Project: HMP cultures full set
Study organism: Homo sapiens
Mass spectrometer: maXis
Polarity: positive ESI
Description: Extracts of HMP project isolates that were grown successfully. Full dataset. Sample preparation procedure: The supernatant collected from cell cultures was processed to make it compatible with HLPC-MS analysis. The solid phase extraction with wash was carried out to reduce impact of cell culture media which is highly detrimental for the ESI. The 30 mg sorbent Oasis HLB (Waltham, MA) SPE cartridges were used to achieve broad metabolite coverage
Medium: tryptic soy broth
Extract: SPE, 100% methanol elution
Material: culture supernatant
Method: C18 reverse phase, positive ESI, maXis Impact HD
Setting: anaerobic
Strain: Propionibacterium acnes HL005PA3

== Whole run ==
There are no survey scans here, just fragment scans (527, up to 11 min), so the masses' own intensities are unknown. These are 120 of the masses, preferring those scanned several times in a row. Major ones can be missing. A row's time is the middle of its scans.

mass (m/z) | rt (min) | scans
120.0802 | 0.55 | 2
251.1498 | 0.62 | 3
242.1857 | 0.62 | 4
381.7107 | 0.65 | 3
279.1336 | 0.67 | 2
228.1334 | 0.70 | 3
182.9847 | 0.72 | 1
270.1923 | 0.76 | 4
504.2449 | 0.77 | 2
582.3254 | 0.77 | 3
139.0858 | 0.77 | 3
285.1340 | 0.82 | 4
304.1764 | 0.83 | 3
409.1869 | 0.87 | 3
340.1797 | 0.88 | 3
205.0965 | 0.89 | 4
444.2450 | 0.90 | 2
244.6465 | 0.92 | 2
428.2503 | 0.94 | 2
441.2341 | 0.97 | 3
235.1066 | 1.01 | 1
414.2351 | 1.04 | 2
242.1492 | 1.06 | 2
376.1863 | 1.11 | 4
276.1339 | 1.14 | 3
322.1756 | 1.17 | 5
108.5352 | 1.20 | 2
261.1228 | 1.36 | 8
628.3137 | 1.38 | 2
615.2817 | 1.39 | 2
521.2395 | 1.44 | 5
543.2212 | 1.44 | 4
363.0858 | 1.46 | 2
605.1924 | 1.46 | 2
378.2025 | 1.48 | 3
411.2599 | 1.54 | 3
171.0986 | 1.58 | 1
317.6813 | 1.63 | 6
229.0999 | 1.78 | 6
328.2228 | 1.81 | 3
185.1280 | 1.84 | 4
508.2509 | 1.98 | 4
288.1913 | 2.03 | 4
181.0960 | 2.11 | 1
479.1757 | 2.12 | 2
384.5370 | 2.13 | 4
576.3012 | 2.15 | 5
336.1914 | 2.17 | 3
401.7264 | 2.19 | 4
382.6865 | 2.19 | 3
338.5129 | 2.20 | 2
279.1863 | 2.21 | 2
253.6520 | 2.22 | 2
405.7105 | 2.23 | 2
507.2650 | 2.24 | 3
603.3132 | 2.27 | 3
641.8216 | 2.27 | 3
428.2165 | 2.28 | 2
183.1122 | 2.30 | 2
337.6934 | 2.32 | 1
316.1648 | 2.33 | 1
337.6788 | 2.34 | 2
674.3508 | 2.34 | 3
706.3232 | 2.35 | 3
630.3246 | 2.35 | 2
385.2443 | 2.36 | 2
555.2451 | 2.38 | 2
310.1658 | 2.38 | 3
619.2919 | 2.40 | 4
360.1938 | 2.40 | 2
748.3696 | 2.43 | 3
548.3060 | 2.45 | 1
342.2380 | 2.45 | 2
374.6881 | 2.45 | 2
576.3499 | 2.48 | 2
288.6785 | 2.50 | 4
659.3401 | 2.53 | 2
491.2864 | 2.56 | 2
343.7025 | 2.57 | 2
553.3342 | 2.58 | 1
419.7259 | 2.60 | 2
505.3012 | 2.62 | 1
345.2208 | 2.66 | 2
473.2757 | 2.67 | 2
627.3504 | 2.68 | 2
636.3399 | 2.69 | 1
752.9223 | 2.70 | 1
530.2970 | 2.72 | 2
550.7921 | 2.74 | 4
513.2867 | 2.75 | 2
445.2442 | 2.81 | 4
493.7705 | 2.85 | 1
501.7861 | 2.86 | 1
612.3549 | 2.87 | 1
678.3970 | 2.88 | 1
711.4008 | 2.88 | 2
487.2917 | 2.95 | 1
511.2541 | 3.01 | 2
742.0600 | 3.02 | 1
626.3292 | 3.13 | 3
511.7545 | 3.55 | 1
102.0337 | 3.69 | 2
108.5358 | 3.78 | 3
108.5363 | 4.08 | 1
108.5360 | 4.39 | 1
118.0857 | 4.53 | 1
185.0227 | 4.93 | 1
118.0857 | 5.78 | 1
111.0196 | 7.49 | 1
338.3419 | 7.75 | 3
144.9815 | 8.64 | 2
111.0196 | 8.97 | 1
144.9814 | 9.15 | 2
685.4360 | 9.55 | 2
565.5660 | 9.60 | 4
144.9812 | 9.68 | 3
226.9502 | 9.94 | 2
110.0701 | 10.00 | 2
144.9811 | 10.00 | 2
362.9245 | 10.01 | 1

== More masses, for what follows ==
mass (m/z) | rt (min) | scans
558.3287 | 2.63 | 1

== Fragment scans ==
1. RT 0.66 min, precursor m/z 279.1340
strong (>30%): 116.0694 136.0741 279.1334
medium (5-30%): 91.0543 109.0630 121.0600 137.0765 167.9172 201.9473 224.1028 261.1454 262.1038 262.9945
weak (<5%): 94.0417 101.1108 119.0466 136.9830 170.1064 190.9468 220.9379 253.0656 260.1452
[M+H]+ of C14H18N2O4; probably tyrosyl-proline, NC(Cc1ccc(O)cc1)C(=O)N1CCCC1C(=O)O or a near isomer. A better scan would help confirm this. (p = 0.77).
Annotated peaks: m/z 91.0543 C7H7+; m/z 116.0694 C5H10NO2+; m/z 121.0600 C3H9N2O3+; m/z 136.0741 C8H10NO+; m/z 279.1334 C14H19N2O4+ (precursor)

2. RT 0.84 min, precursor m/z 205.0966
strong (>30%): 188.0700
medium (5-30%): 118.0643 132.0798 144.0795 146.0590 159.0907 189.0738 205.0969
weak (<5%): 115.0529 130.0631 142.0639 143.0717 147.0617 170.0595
Neutral formula C11H12N2O2 ([M+H]+); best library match Tryptophan, SMILES O=C(O)C(N)Cc1c[nH]c2ccccc12. The spectrum does not separate it from O=C(O)CNCc1c[nH]c2ccccc12.
Annotated peaks: m/z 115.0529 C9H7+ loss of C2H6N2O2; m/z 118.0643 C8H8N+ loss of C3H5NO2; m/z 132.0798 C9H10N+ loss of C2H3NO2; m/z 142.0639 C10H8N+ loss of CH5NO2; m/z 144.0795 C10H10N+ loss of CH3NO2; m/z 146.0590 C9H8NO+ loss of C2H5NO; m/z 159.0907 C10H11N2+ loss of CH2O2; m/z 170.0595 C11H8NO+ loss of H2O + NH3; m/z 188.0700 C11H10NO2+ loss of NH3; m/z 205.0969 C11H13N2O2+ (precursor)

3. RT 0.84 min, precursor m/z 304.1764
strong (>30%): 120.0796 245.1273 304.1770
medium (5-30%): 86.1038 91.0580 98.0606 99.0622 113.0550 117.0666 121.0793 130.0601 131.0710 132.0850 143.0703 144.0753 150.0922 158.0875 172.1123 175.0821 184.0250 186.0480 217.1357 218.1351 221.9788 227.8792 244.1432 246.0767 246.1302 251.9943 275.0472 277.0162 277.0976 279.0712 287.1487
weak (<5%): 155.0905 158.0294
[M+H]+ of C15H21N5O2; probably N=C(N)NCCCC1NC(=O)C(Cc2ccccc2)NC1=O or a near isomer.

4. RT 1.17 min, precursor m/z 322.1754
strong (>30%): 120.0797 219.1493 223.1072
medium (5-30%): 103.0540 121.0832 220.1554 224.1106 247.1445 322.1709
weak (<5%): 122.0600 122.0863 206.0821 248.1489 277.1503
[M+H]+ of C16H23N3O4; probably Val-Phe-Gly, CC(C)C(N)C(=O)NC(Cc1ccccc1)C(=O)NCC(=O)O or a near isomer. (p = 0.79).
Annotated peaks: m/z 103.0540 C8H7+; m/z 120.0797 C8H10N+; m/z 219.1493 C13H19N2O+; m/z 223.1072 C11H15N2O3+ loss of C5H9NO; m/z 247.1445 C14H19N2O2+ loss of C2H5NO2

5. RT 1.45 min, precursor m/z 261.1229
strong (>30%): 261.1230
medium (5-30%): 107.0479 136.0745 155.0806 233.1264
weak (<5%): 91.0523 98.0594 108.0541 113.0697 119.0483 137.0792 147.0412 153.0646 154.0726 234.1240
[M+H]+ of C14H16N2O3. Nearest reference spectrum cyclo(tyrosyl-prolyl), O=C1C(Cc2ccc(O)cc2)N=C(O)C2CCCN12; the fit is partial, so an isomer is as likely.
Annotated peaks: m/z 98.0594 C5H8NO+; m/z 107.0479 C7H7O+; m/z 113.0697 C5H9N2O+; m/z 119.0483 C8H7O+; m/z 136.0745 C8H10NO+; m/z 153.0646 C7H9N2O2+; m/z 154.0726 C7H10N2O2+•; m/z 155.0806 C7H11N2O2+; m/z 233.1264 C13H17N2O2+ loss of CO; m/z 261.1230 C14H17N2O3+ (precursor)

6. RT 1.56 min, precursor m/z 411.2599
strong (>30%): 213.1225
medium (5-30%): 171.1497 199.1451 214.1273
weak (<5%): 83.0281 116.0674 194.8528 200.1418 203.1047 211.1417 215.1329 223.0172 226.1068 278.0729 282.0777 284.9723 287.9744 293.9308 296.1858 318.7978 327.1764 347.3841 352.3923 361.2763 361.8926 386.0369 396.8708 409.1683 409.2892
[M+H]+ of C20H34N4O5; a weak lead is CC(C)C(N)C(=O)NC(C(=O)N1CCCC1C(=O)N1CCCC1C(=O)O)C(C)C or something close to it. A better scan would help confirm this. (p = 0.58).
Annotated peaks: m/z 171.1497 C9H19N2O+; m/z 213.1225 C10H17N2O3+

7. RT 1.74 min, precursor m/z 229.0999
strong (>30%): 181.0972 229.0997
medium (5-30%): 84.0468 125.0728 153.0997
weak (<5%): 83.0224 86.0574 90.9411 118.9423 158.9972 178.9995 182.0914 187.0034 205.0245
C10H17N2O2S+; most likely C10H16N2O2S as [M+H]+. No structure assigned. A better scan would help confirm this. (p = 0.92).
Annotated peaks: m/z 181.0972 C9H13N2O2+ loss of CH4S; m/z 229.0997 C10H17N2O2S+ (precursor)
Candidates for C10H16N2O2S [M+H]+, with the chance of each: cyclo(methionylpropyl), CSCCC1NC(=O)C2CCCN2C1=O: 31%; not listed: 69%

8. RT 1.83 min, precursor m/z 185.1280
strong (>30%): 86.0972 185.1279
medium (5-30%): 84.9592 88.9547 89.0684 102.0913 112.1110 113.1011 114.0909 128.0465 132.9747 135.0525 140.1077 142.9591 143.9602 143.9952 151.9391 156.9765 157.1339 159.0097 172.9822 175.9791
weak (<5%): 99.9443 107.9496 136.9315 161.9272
C9H17N2O2+; most likely C9H16N2O2 as [M+H]+. No structure assigned.

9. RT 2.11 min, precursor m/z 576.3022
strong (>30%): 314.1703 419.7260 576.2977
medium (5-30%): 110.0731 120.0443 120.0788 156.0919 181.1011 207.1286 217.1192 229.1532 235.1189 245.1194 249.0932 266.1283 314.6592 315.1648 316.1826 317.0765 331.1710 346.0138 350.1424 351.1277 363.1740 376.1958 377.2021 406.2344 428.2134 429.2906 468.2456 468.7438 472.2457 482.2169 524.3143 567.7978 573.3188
C28H42N5O8+; most likely C28H41N5O8 as [M+H]+. No structure assigned. A better scan would help confirm this. (p = 0.70).
Annotated peaks: m/z 120.0443 C7H6NO+; m/z 181.1011 C14H13+; m/z 217.1192 C9H17N2O4+; m/z 229.1532 C11H21N2O3+; m/z 235.1189 C11H15N4O2+; m/z 266.1283 C16H16N3O+; m/z 314.1703 C14H24N3O5+; m/z 315.1648 C13H23N4O5+; m/z 316.1826 C9H26N5O7+; m/z 317.0765 C15H13N2O6+; m/z 351.1277 C15H19N4O6+; m/z 363.1740 C15H27N2O8+; m/z 377.2021 C15H29N4O7+; m/z 472.2457 C25H34N3O6+; m/z 576.2977 C28H42N5O8+ (precursor)

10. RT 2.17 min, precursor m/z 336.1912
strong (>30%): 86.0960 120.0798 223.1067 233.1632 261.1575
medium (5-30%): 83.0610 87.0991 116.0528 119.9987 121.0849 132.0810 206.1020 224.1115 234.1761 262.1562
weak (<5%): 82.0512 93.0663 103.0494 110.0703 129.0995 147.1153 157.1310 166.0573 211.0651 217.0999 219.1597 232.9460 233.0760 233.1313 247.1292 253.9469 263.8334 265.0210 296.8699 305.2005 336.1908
[M+H]+ of C17H25N3O4; a weak lead is Leu-Phe-Gly, CC(C)CC(N)C(=O)NC(Cc1ccccc1)C(=O)NCC(=O)O or something close to it. (p = 0.52).
Annotated peaks: m/z 83.0610 C4H7N2+; m/z 86.0960 C5H12N+; m/z 93.0663 C2H9N2O2+; m/z 103.0494 C3H7N2O2+; m/z 120.0798 C8H10N+; m/z 132.0810 C9H10N+; m/z 147.1153 C11H15+; m/z 223.1067 C11H15N2O3+; m/z 233.1632 C14H21N2O+; m/z 261.1575 C15H21N2O2+ loss of C2H5NO2; m/z 336.1908 C17H26N3O4+ (precursor)
Candidates for C17H25N3O4 [M+H]+, with the chance of each: Leu-Phe-Gly, CC(C)CC(N)C(=O)NC(Cc1ccccc1)C(=O)NCC(=O)O: 38%; Ile-Phe-Gly, CCC(C)C(N)C(=O)NC(Cc1ccccc1)C(=O)NCC(=O)O: 7%; not listed: 55%

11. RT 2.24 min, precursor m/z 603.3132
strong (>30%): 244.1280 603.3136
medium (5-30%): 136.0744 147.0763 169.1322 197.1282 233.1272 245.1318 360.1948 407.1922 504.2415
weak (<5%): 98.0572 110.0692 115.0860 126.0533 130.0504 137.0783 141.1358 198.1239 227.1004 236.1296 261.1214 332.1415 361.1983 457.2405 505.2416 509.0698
[M+H]+ of C29H42N6O8; probably CC(C)C(N)C(=O)N1CCCC1C(=O)NC(Cc1ccc(O)cc1)C(=O)N1CCCC1C(=O)NC(CCC(N)=O)C(=O)O or a near isomer. (p = 0.76).
Annotated peaks: m/z 130.0504 C5H8NO3+; m/z 136.0744 C8H10NO+; m/z 147.0763 C5H11N2O3+; m/z 169.1322 C9H17N2O+; m/z 197.1282 C10H17N2O2+; m/z 233.1272 C13H17N2O2+; m/z 244.1280 C10H18N3O4+; m/z 261.1214 C14H17N2O3+; m/z 360.1948 C24H26NO2+; m/z 504.2415 C24H34N5O7+ loss of C5H9NO; m/z 603.3136 C29H43N6O8+ (precursor)

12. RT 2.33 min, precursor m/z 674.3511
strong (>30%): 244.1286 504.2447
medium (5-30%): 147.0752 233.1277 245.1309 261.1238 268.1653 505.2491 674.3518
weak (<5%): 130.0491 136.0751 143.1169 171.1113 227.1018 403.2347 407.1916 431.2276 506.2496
[M+H]+ of C32H47N7O9; a weak lead is CC(N)C(=O)NC(C(=O)N1CCCC1C(=O)NC(Cc1ccc(O)cc1)C(=O)N1CCCC1C(=O)NC(CCC(N)=O)C(=O)O)C(C)C or something close to it. (p = 0.51).
Annotated peaks: m/z 147.0752 C5H11N2O3+; m/z 233.1277 C13H17N2O2+; m/z 261.1238 C14H17N2O3+; m/z 268.1653 C13H22N3O3+; m/z 674.3518 C32H48N7O9+ (precursor)

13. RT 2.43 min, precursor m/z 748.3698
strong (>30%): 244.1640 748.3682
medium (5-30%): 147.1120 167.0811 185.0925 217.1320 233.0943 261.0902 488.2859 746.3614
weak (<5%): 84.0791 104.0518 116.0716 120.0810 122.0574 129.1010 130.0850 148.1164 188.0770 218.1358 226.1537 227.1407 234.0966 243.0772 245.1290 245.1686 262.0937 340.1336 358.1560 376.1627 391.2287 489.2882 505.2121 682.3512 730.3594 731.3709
[M+H]+ of C35H53N7O9S; probably CSCCC(NC(=O)C(N)CCC(=O)O)C(=O)N1CCCC1C(=O)NC(Cc1ccccc1)C(=O)N1CCCC1C(=O)NC(CCCCN)C(=O)O or a near isomer. (p = 0.75). Likely class: Polypeptides.
Annotated peaks: m/z 104.0518 C4H10NS+; m/z 120.0810 C8H10N+; m/z 129.1010 C6H13N2O+; m/z 130.0850 C6H12NO2+; m/z 147.1120 C6H15N2O2+; m/z 167.0811 C8H11N2O2+; m/z 185.0925 C8H13N2O3+; m/z 188.0770 C5H10N5O3+; m/z 217.1320 C13H17N2O+; m/z 226.1537 C11H20N3O2+; m/z 244.1640 C11H22N3O3+; m/z 245.1290 C14H17N2O2+; m/z 730.3594 C35H52N7O8S+ loss of H2O

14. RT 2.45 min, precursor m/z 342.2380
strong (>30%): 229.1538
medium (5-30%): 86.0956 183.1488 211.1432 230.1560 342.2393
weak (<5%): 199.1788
Neutral formula C17H31N3O4 ([M+H]+); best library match diprotin A, SMILES C(C)C(C)C(N)C(=O)N1CCCC1C(=O)NC(C(=O)O)C(C)CC. Regioisomers cannot be ruled out by MS2.
Annotated peaks: m/z 86.0956 C5H12N+; m/z 183.1488 C10H19N2O+; m/z 211.1432 C11H19N2O2+; m/z 229.1538 C11H21N2O3+; m/z 342.2393 C17H32N3O4+ (precursor)

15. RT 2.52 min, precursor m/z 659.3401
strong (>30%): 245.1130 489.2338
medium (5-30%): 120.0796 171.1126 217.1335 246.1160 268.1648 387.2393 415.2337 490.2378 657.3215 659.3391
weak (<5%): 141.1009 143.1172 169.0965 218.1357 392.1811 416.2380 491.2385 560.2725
[M+H]+ of C32H46N6O9; probably CC(NC(=O)C(N)C(C)C)C(=O)N1CCCC1C(=O)NC(Cc1ccccc1)C(=O)N1CCCC1C(=O)NC(CCC(=O)O)C(=O)O or a near isomer. (p = 0.79). Likely class: Carboxylic acids and derivatives.
Annotated peaks: m/z 120.0796 C8H10N+; m/z 171.1126 C8H15N2O2+; m/z 217.1335 C13H17N2O+; m/z 268.1648 C13H22N3O3+; m/z 659.3391 C32H47N6O9+ (precursor)

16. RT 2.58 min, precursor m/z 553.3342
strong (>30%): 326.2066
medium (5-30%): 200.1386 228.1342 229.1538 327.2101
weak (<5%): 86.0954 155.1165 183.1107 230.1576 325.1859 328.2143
[M+H]+ of C26H44N6O7; a weak lead is CCC(C)C(NC(=O)C(N)CC(N)=O)C(=O)N1CCCC1C(=O)N1CCCC1C(=O)NC(CC(C)C)C(=O)O or something close to it. (p = 0.53).
Annotated peaks: m/z 200.1386 C9H18N3O2+; m/z 228.1342 C10H18N3O3+; m/z 229.1538 C11H21N2O3+; m/z 326.2066 C16H28N3O4+

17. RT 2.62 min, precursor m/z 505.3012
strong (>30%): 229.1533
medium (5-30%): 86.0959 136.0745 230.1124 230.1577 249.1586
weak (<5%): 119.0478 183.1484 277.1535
[M+H]+ of C26H40N4O6; a weak lead is CCC(C)C(NC(=O)C1CCCN1C(=O)C(NC(=O)C(N)Cc1ccc(O)cc1)C(C)CC)C(=O)O or something close to it. (p = 0.53).
Annotated peaks: m/z 86.0959 C5H12N+; m/z 136.0745 C8H10NO+; m/z 229.1533 C11H21N2O3+; m/z 230.1124 C9H16N3O4+; m/z 249.1586 C14H21N2O2+; m/z 277.1535 C15H21N2O3+
Candidates for C26H40N4O6 [M+H]+, with the chance of each: CCC(C)C(NC(=O)C1CCCN1C(=O)C(NC(=O)C(N)Cc1ccc(O)cc1)C(C)CC)C(=O)O: 38%; CCC(C)C(NC(=O)C1CCCN1C(=O)C(CC(C)C)NC(=O)C(N)Cc1ccc(O)cc1)C(=O)O (in silico): 3%; CCC(C)C(NC(=O)C(N)Cc1ccc(O)cc1)C(=O)N1CCCC1C(=O)NC(CC(C)C)C(=O)O (in silico): 3%; not listed: 56%

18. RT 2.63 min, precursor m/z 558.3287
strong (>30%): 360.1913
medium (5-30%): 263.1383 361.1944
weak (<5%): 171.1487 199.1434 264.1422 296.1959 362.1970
[M+H]+ of C29H43N5O6; probably CC(C)C(N)C(=O)NC(C(=O)N1CCCC1C(=O)N1CCCC1C(=O)NC(Cc1ccccc1)C(=O)O)C(C)C or a near isomer. (p = 0.78).
Annotated peaks: m/z 263.1383 C14H19N2O3+; m/z 360.1913 C19H26N3O4+

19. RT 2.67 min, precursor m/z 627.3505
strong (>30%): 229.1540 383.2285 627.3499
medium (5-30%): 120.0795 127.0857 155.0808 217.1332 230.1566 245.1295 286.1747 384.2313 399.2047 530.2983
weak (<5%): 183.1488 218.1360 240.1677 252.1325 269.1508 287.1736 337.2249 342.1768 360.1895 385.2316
[M+H]+ of C32H46N6O7; probably Isoleucine, L-prolyl-phenylalanyl-prolylglycyl-prolyl-, CCC(C)C(NC(=O)C1CCCN1C(=O)CNC(=O)C1CCCN1C(=O)C(Cc1ccccc1)NC(=O)C1CCCN1)C(=O)O or a near isomer. (p = 0.71).
Annotated peaks: m/z 120.0795 C8H10N+; m/z 127.0857 C6H11N2O+; m/z 155.0808 C7H11N2O2+; m/z 183.1488 C10H19N2O+; m/z 217.1332 C13H17N2O+; m/z 229.1540 C11H21N2O3+; m/z 245.1295 C14H17N2O2+; m/z 286.1747 C13H24N3O4+; m/z 383.2285 C18H31N4O5+; m/z 627.3499 C32H47N6O7+ (precursor)

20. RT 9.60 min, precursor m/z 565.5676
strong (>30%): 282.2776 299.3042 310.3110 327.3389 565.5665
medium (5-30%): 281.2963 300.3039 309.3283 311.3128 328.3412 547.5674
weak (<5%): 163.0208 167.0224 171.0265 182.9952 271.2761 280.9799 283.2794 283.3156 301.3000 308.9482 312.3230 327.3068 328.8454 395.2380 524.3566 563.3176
[M+H]+ of C36H72N2O2; probably N-[2-(hexadecanoylamino)ethyl]octadecanamide, CCCCCCCCCCCCCCCCCC(=O)NCCNC(=O)CCCCCCCCCCCCCCC or a near isomer. A better scan would help confirm this. (p = 0.74).
Annotated peaks: m/z 281.2963 C18H37N2+; m/z 282.2776 C18H36NO+; m/z 299.3042 C18H39N2O+; m/z 310.3110 C20H40NO+; m/z 565.5665 C36H73N2O2+ (precursor)

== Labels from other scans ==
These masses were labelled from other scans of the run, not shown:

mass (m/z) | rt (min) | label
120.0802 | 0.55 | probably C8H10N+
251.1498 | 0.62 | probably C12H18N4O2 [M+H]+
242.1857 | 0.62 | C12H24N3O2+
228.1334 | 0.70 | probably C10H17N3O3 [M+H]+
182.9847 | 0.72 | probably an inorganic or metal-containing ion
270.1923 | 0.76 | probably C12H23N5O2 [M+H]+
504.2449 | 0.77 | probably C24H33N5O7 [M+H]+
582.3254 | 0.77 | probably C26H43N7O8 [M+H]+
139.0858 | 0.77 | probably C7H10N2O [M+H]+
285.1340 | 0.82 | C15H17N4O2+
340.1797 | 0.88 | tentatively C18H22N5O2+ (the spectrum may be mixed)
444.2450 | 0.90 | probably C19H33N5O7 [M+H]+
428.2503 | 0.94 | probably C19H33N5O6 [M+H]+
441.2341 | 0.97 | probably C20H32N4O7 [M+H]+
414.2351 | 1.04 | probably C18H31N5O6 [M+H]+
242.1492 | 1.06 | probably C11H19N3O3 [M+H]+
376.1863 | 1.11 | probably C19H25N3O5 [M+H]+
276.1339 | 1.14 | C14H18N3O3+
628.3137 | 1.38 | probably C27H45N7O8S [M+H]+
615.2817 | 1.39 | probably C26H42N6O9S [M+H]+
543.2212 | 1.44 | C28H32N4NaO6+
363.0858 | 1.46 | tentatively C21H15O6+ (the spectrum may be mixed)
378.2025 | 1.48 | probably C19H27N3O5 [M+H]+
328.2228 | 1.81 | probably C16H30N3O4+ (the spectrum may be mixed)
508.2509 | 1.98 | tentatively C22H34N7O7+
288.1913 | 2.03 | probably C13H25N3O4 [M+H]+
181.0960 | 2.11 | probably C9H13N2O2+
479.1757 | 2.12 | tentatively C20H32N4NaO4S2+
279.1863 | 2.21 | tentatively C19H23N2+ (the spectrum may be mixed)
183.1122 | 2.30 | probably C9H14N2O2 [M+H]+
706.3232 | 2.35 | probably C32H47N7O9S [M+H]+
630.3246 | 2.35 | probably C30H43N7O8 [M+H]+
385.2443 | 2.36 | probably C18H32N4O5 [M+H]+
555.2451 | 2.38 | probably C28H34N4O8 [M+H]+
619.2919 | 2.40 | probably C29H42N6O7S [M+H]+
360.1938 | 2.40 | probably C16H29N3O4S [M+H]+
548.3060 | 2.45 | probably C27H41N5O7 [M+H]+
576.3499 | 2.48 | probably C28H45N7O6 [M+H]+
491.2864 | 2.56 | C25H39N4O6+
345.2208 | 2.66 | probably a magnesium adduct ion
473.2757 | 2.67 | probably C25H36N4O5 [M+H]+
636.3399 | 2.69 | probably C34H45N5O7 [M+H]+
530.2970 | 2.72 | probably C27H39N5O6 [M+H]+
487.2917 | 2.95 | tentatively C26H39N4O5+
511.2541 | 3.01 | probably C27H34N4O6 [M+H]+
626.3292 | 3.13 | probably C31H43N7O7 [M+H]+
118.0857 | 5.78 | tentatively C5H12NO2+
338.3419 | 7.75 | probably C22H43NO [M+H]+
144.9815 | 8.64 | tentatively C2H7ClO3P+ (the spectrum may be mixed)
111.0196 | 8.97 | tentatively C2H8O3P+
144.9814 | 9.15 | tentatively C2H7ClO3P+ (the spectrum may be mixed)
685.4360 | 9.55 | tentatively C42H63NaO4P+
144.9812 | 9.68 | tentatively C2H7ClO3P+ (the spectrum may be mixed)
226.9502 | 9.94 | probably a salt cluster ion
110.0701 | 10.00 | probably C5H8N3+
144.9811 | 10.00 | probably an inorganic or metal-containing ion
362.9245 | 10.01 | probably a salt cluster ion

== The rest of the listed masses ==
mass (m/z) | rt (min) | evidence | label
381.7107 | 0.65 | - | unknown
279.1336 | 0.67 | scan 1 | likely tyrosyl-proline or an isomer, C14H18N2O4 [M+H]+
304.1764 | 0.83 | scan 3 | likely N=C(N)NCCCC1NC(=O)C(Cc2ccccc2)NC1=O or an isomer, C15H21N5O2 [M+H]+
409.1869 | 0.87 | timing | probably [2M+H]+ of the molecule that gives 205.0965 (putatively Tryptophan or an isomer)
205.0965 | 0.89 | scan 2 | putatively Tryptophan or an isomer, C11H12N2O2 [M+H]+
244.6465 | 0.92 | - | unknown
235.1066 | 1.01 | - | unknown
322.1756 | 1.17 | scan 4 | likely Val-Phe-Gly or an isomer, C16H23N3O4 [M+H]+
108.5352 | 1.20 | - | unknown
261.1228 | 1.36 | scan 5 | tentatively cyclo(tyrosyl-prolyl) or an isomer, C14H16N2O3 [M+H]+
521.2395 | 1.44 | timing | probably [2M+H]+ of the molecule that gives 261.1228 (tentatively cyclo(tyrosyl-prolyl) or an isomer)
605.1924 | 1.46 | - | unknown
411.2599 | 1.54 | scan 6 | tentatively CC(C)C(N)C(=O)NC(C(=O)N1CCCC1C(=O)N1CCCC1C(=O)O)C(C)C or an isomer, C20H34N4O5 [M+H]+
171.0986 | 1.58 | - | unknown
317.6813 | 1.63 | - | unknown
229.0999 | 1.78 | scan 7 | probably C10H16N2O2S [M+H]+
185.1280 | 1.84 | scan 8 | probably C9H16N2O2 [M+H]+
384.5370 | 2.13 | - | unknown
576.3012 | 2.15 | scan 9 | probably C28H41N5O8 [M+H]+
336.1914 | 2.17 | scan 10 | tentatively Leu-Phe-Gly or an isomer, C17H25N3O4 [M+H]+
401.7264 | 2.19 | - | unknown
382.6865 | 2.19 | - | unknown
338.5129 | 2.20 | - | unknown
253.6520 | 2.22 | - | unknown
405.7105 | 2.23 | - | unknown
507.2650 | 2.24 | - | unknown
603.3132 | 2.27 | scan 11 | likely CC(C)C(N)C(=O)N1CCCC1C(=O)NC(Cc1ccc(O)cc1)C(=O)N1CCCC1C(=O)NC(CCC(N)=O)C(=O)O or an isomer, C29H42N6O8 [M+H]+
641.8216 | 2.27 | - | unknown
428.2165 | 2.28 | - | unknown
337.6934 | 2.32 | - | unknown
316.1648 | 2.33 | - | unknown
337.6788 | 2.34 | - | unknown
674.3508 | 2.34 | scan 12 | tentatively CC(N)C(=O)NC(C(=O)N1CCCC1C(=O)NC(Cc1ccc(O)cc1)C(=O)N1CCCC1C(=O)NC(CCC(N)=O)C(=O)O)C(C)C or an isomer, C32H47N7O9 [M+H]+
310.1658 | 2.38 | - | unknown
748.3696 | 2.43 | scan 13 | likely CSCCC(NC(=O)C(N)CCC(=O)O)C(=O)N1CCCC1C(=O)NC(Cc1ccccc1)C(=O)N1CCCC1C(=O)NC(CCCCN)C(=O)O or an isomer, C35H53N7O9S [M+H]+
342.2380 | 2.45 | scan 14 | putatively diprotin A or an isomer, C17H31N3O4 [M+H]+
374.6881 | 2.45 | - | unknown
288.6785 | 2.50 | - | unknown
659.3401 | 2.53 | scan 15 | likely CC(NC(=O)C(N)C(C)C)C(=O)N1CCCC1C(=O)NC(Cc1ccccc1)C(=O)N1CCCC1C(=O)NC(CCC(=O)O)C(=O)O or an isomer, C32H46N6O9 [M+H]+
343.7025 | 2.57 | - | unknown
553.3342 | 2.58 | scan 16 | tentatively CCC(C)C(NC(=O)C(N)CC(N)=O)C(=O)N1CCCC1C(=O)N1CCCC1C(=O)NC(CC(C)C)C(=O)O or an isomer, C26H44N6O7 [M+H]+
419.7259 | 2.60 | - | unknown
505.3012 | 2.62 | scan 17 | tentatively CCC(C)C(NC(=O)C1CCCN1C(=O)C(NC(=O)C(N)Cc1ccc(O)cc1)C(C)CC)C(=O)O or an isomer, C26H40N4O6 [M+H]+
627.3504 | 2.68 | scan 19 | likely Isoleucine, L-prolyl-phenylalanyl-prolylglycyl-prolyl- or an isomer, C32H46N6O7 [M+H]+
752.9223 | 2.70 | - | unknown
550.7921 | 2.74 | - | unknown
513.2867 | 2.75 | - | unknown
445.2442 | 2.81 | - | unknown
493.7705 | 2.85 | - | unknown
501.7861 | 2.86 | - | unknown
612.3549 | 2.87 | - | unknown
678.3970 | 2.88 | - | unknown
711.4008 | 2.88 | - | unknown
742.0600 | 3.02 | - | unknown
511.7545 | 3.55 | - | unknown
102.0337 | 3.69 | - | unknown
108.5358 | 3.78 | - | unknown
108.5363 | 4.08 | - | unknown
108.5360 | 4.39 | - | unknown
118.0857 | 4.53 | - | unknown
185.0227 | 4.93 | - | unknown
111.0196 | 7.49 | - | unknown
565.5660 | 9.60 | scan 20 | likely N-[2-(hexadecanoylamino)ethyl]octadecanamide or an isomer, C36H72N2O2 [M+H]+, usually a lab contaminant
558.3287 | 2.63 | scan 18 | likely CC(C)C(N)C(=O)NC(C(=O)N1CCCC1C(=O)N1CCCC1C(=O)NC(Cc1ccccc1)C(=O)O)C(C)C or an isomer, C29H43N5O6 [M+H]+

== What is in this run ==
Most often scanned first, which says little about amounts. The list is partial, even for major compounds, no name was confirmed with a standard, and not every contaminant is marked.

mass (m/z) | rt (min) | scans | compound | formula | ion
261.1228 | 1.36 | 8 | tentatively cyclo(tyrosyl-prolyl) or an isomer | C14H16N2O3 | [M+H]+
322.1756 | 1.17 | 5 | likely Val-Phe-Gly or an isomer | C16H23N3O4 | [M+H]+
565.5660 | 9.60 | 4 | likely N-[2-(hexadecanoylamino)ethyl]octadecanamide or an isomer, usually a lab contaminant | C36H72N2O2 | [M+H]+
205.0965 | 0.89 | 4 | putatively Tryptophan or an isomer | C11H12N2O2 | [M+H]+
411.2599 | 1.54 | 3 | tentatively CC(C)C(N)C(=O)NC(C(=O)N1CCCC1C(=O)N1CCCC1C(=O)O)C(C)C or an isomer | C20H34N4O5 | [M+H]+
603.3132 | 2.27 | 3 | likely CC(C)C(N)C(=O)N1CCCC1C(=O)NC(Cc1ccc(O)cc1)C(=O)N1CCCC1C(=O)NC(CCC(N)=O)C(=O)O or an isomer | C29H42N6O8 | [M+H]+
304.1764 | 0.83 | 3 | likely N=C(N)NCCCC1NC(=O)C(Cc2ccccc2)NC1=O or an isomer | C15H21N5O2 | [M+H]+
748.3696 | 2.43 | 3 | likely CSCCC(NC(=O)C(N)CCC(=O)O)C(=O)N1CCCC1C(=O)NC(Cc1ccccc1)C(=O)N1CCCC1C(=O)NC(CCCCN)C(=O)O or an isomer | C35H53N7O9S | [M+H]+
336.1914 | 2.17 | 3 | tentatively Leu-Phe-Gly or an isomer | C17H25N3O4 | [M+H]+
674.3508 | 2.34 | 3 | tentatively CC(N)C(=O)NC(C(=O)N1CCCC1C(=O)NC(Cc1ccc(O)cc1)C(=O)N1CCCC1C(=O)NC(CCC(N)=O)C(=O)O)C(C)C or an isomer | C32H47N7O9 | [M+H]+
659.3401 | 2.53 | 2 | likely CC(NC(=O)C(N)C(C)C)C(=O)N1CCCC1C(=O)NC(Cc1ccccc1)C(=O)N1CCCC1C(=O)NC(CCC(=O)O)C(=O)O or an isomer | C32H46N6O9 | [M+H]+
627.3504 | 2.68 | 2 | likely Isoleucine, L-prolyl-phenylalanyl-prolylglycyl-prolyl- or an isomer | C32H46N6O7 | [M+H]+
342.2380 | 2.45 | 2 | putatively diprotin A or an isomer | C17H31N3O4 | [M+H]+
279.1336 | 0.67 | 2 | likely tyrosyl-proline or an isomer | C14H18N2O4 | [M+H]+
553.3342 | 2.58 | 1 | tentatively CCC(C)C(NC(=O)C(N)CC(N)=O)C(=O)N1CCCC1C(=O)N1CCCC1C(=O)NC(CC(C)C)C(=O)O or an isomer | C26H44N6O7 | [M+H]+
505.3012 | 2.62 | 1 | tentatively CCC(C)C(NC(=O)C1CCCN1C(=O)C(NC(=O)C(N)Cc1ccc(O)cc1)C(C)CC)C(=O)O or an isomer | C26H40N4O6 | [M+H]+
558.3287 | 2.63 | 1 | likely CC(C)C(N)C(=O)NC(C(=O)N1CCCC1C(=O)N1CCCC1C(=O)NC(Cc1ccccc1)C(=O)O)C(C)C or an isomer | C29H43N5O6 | [M+H]+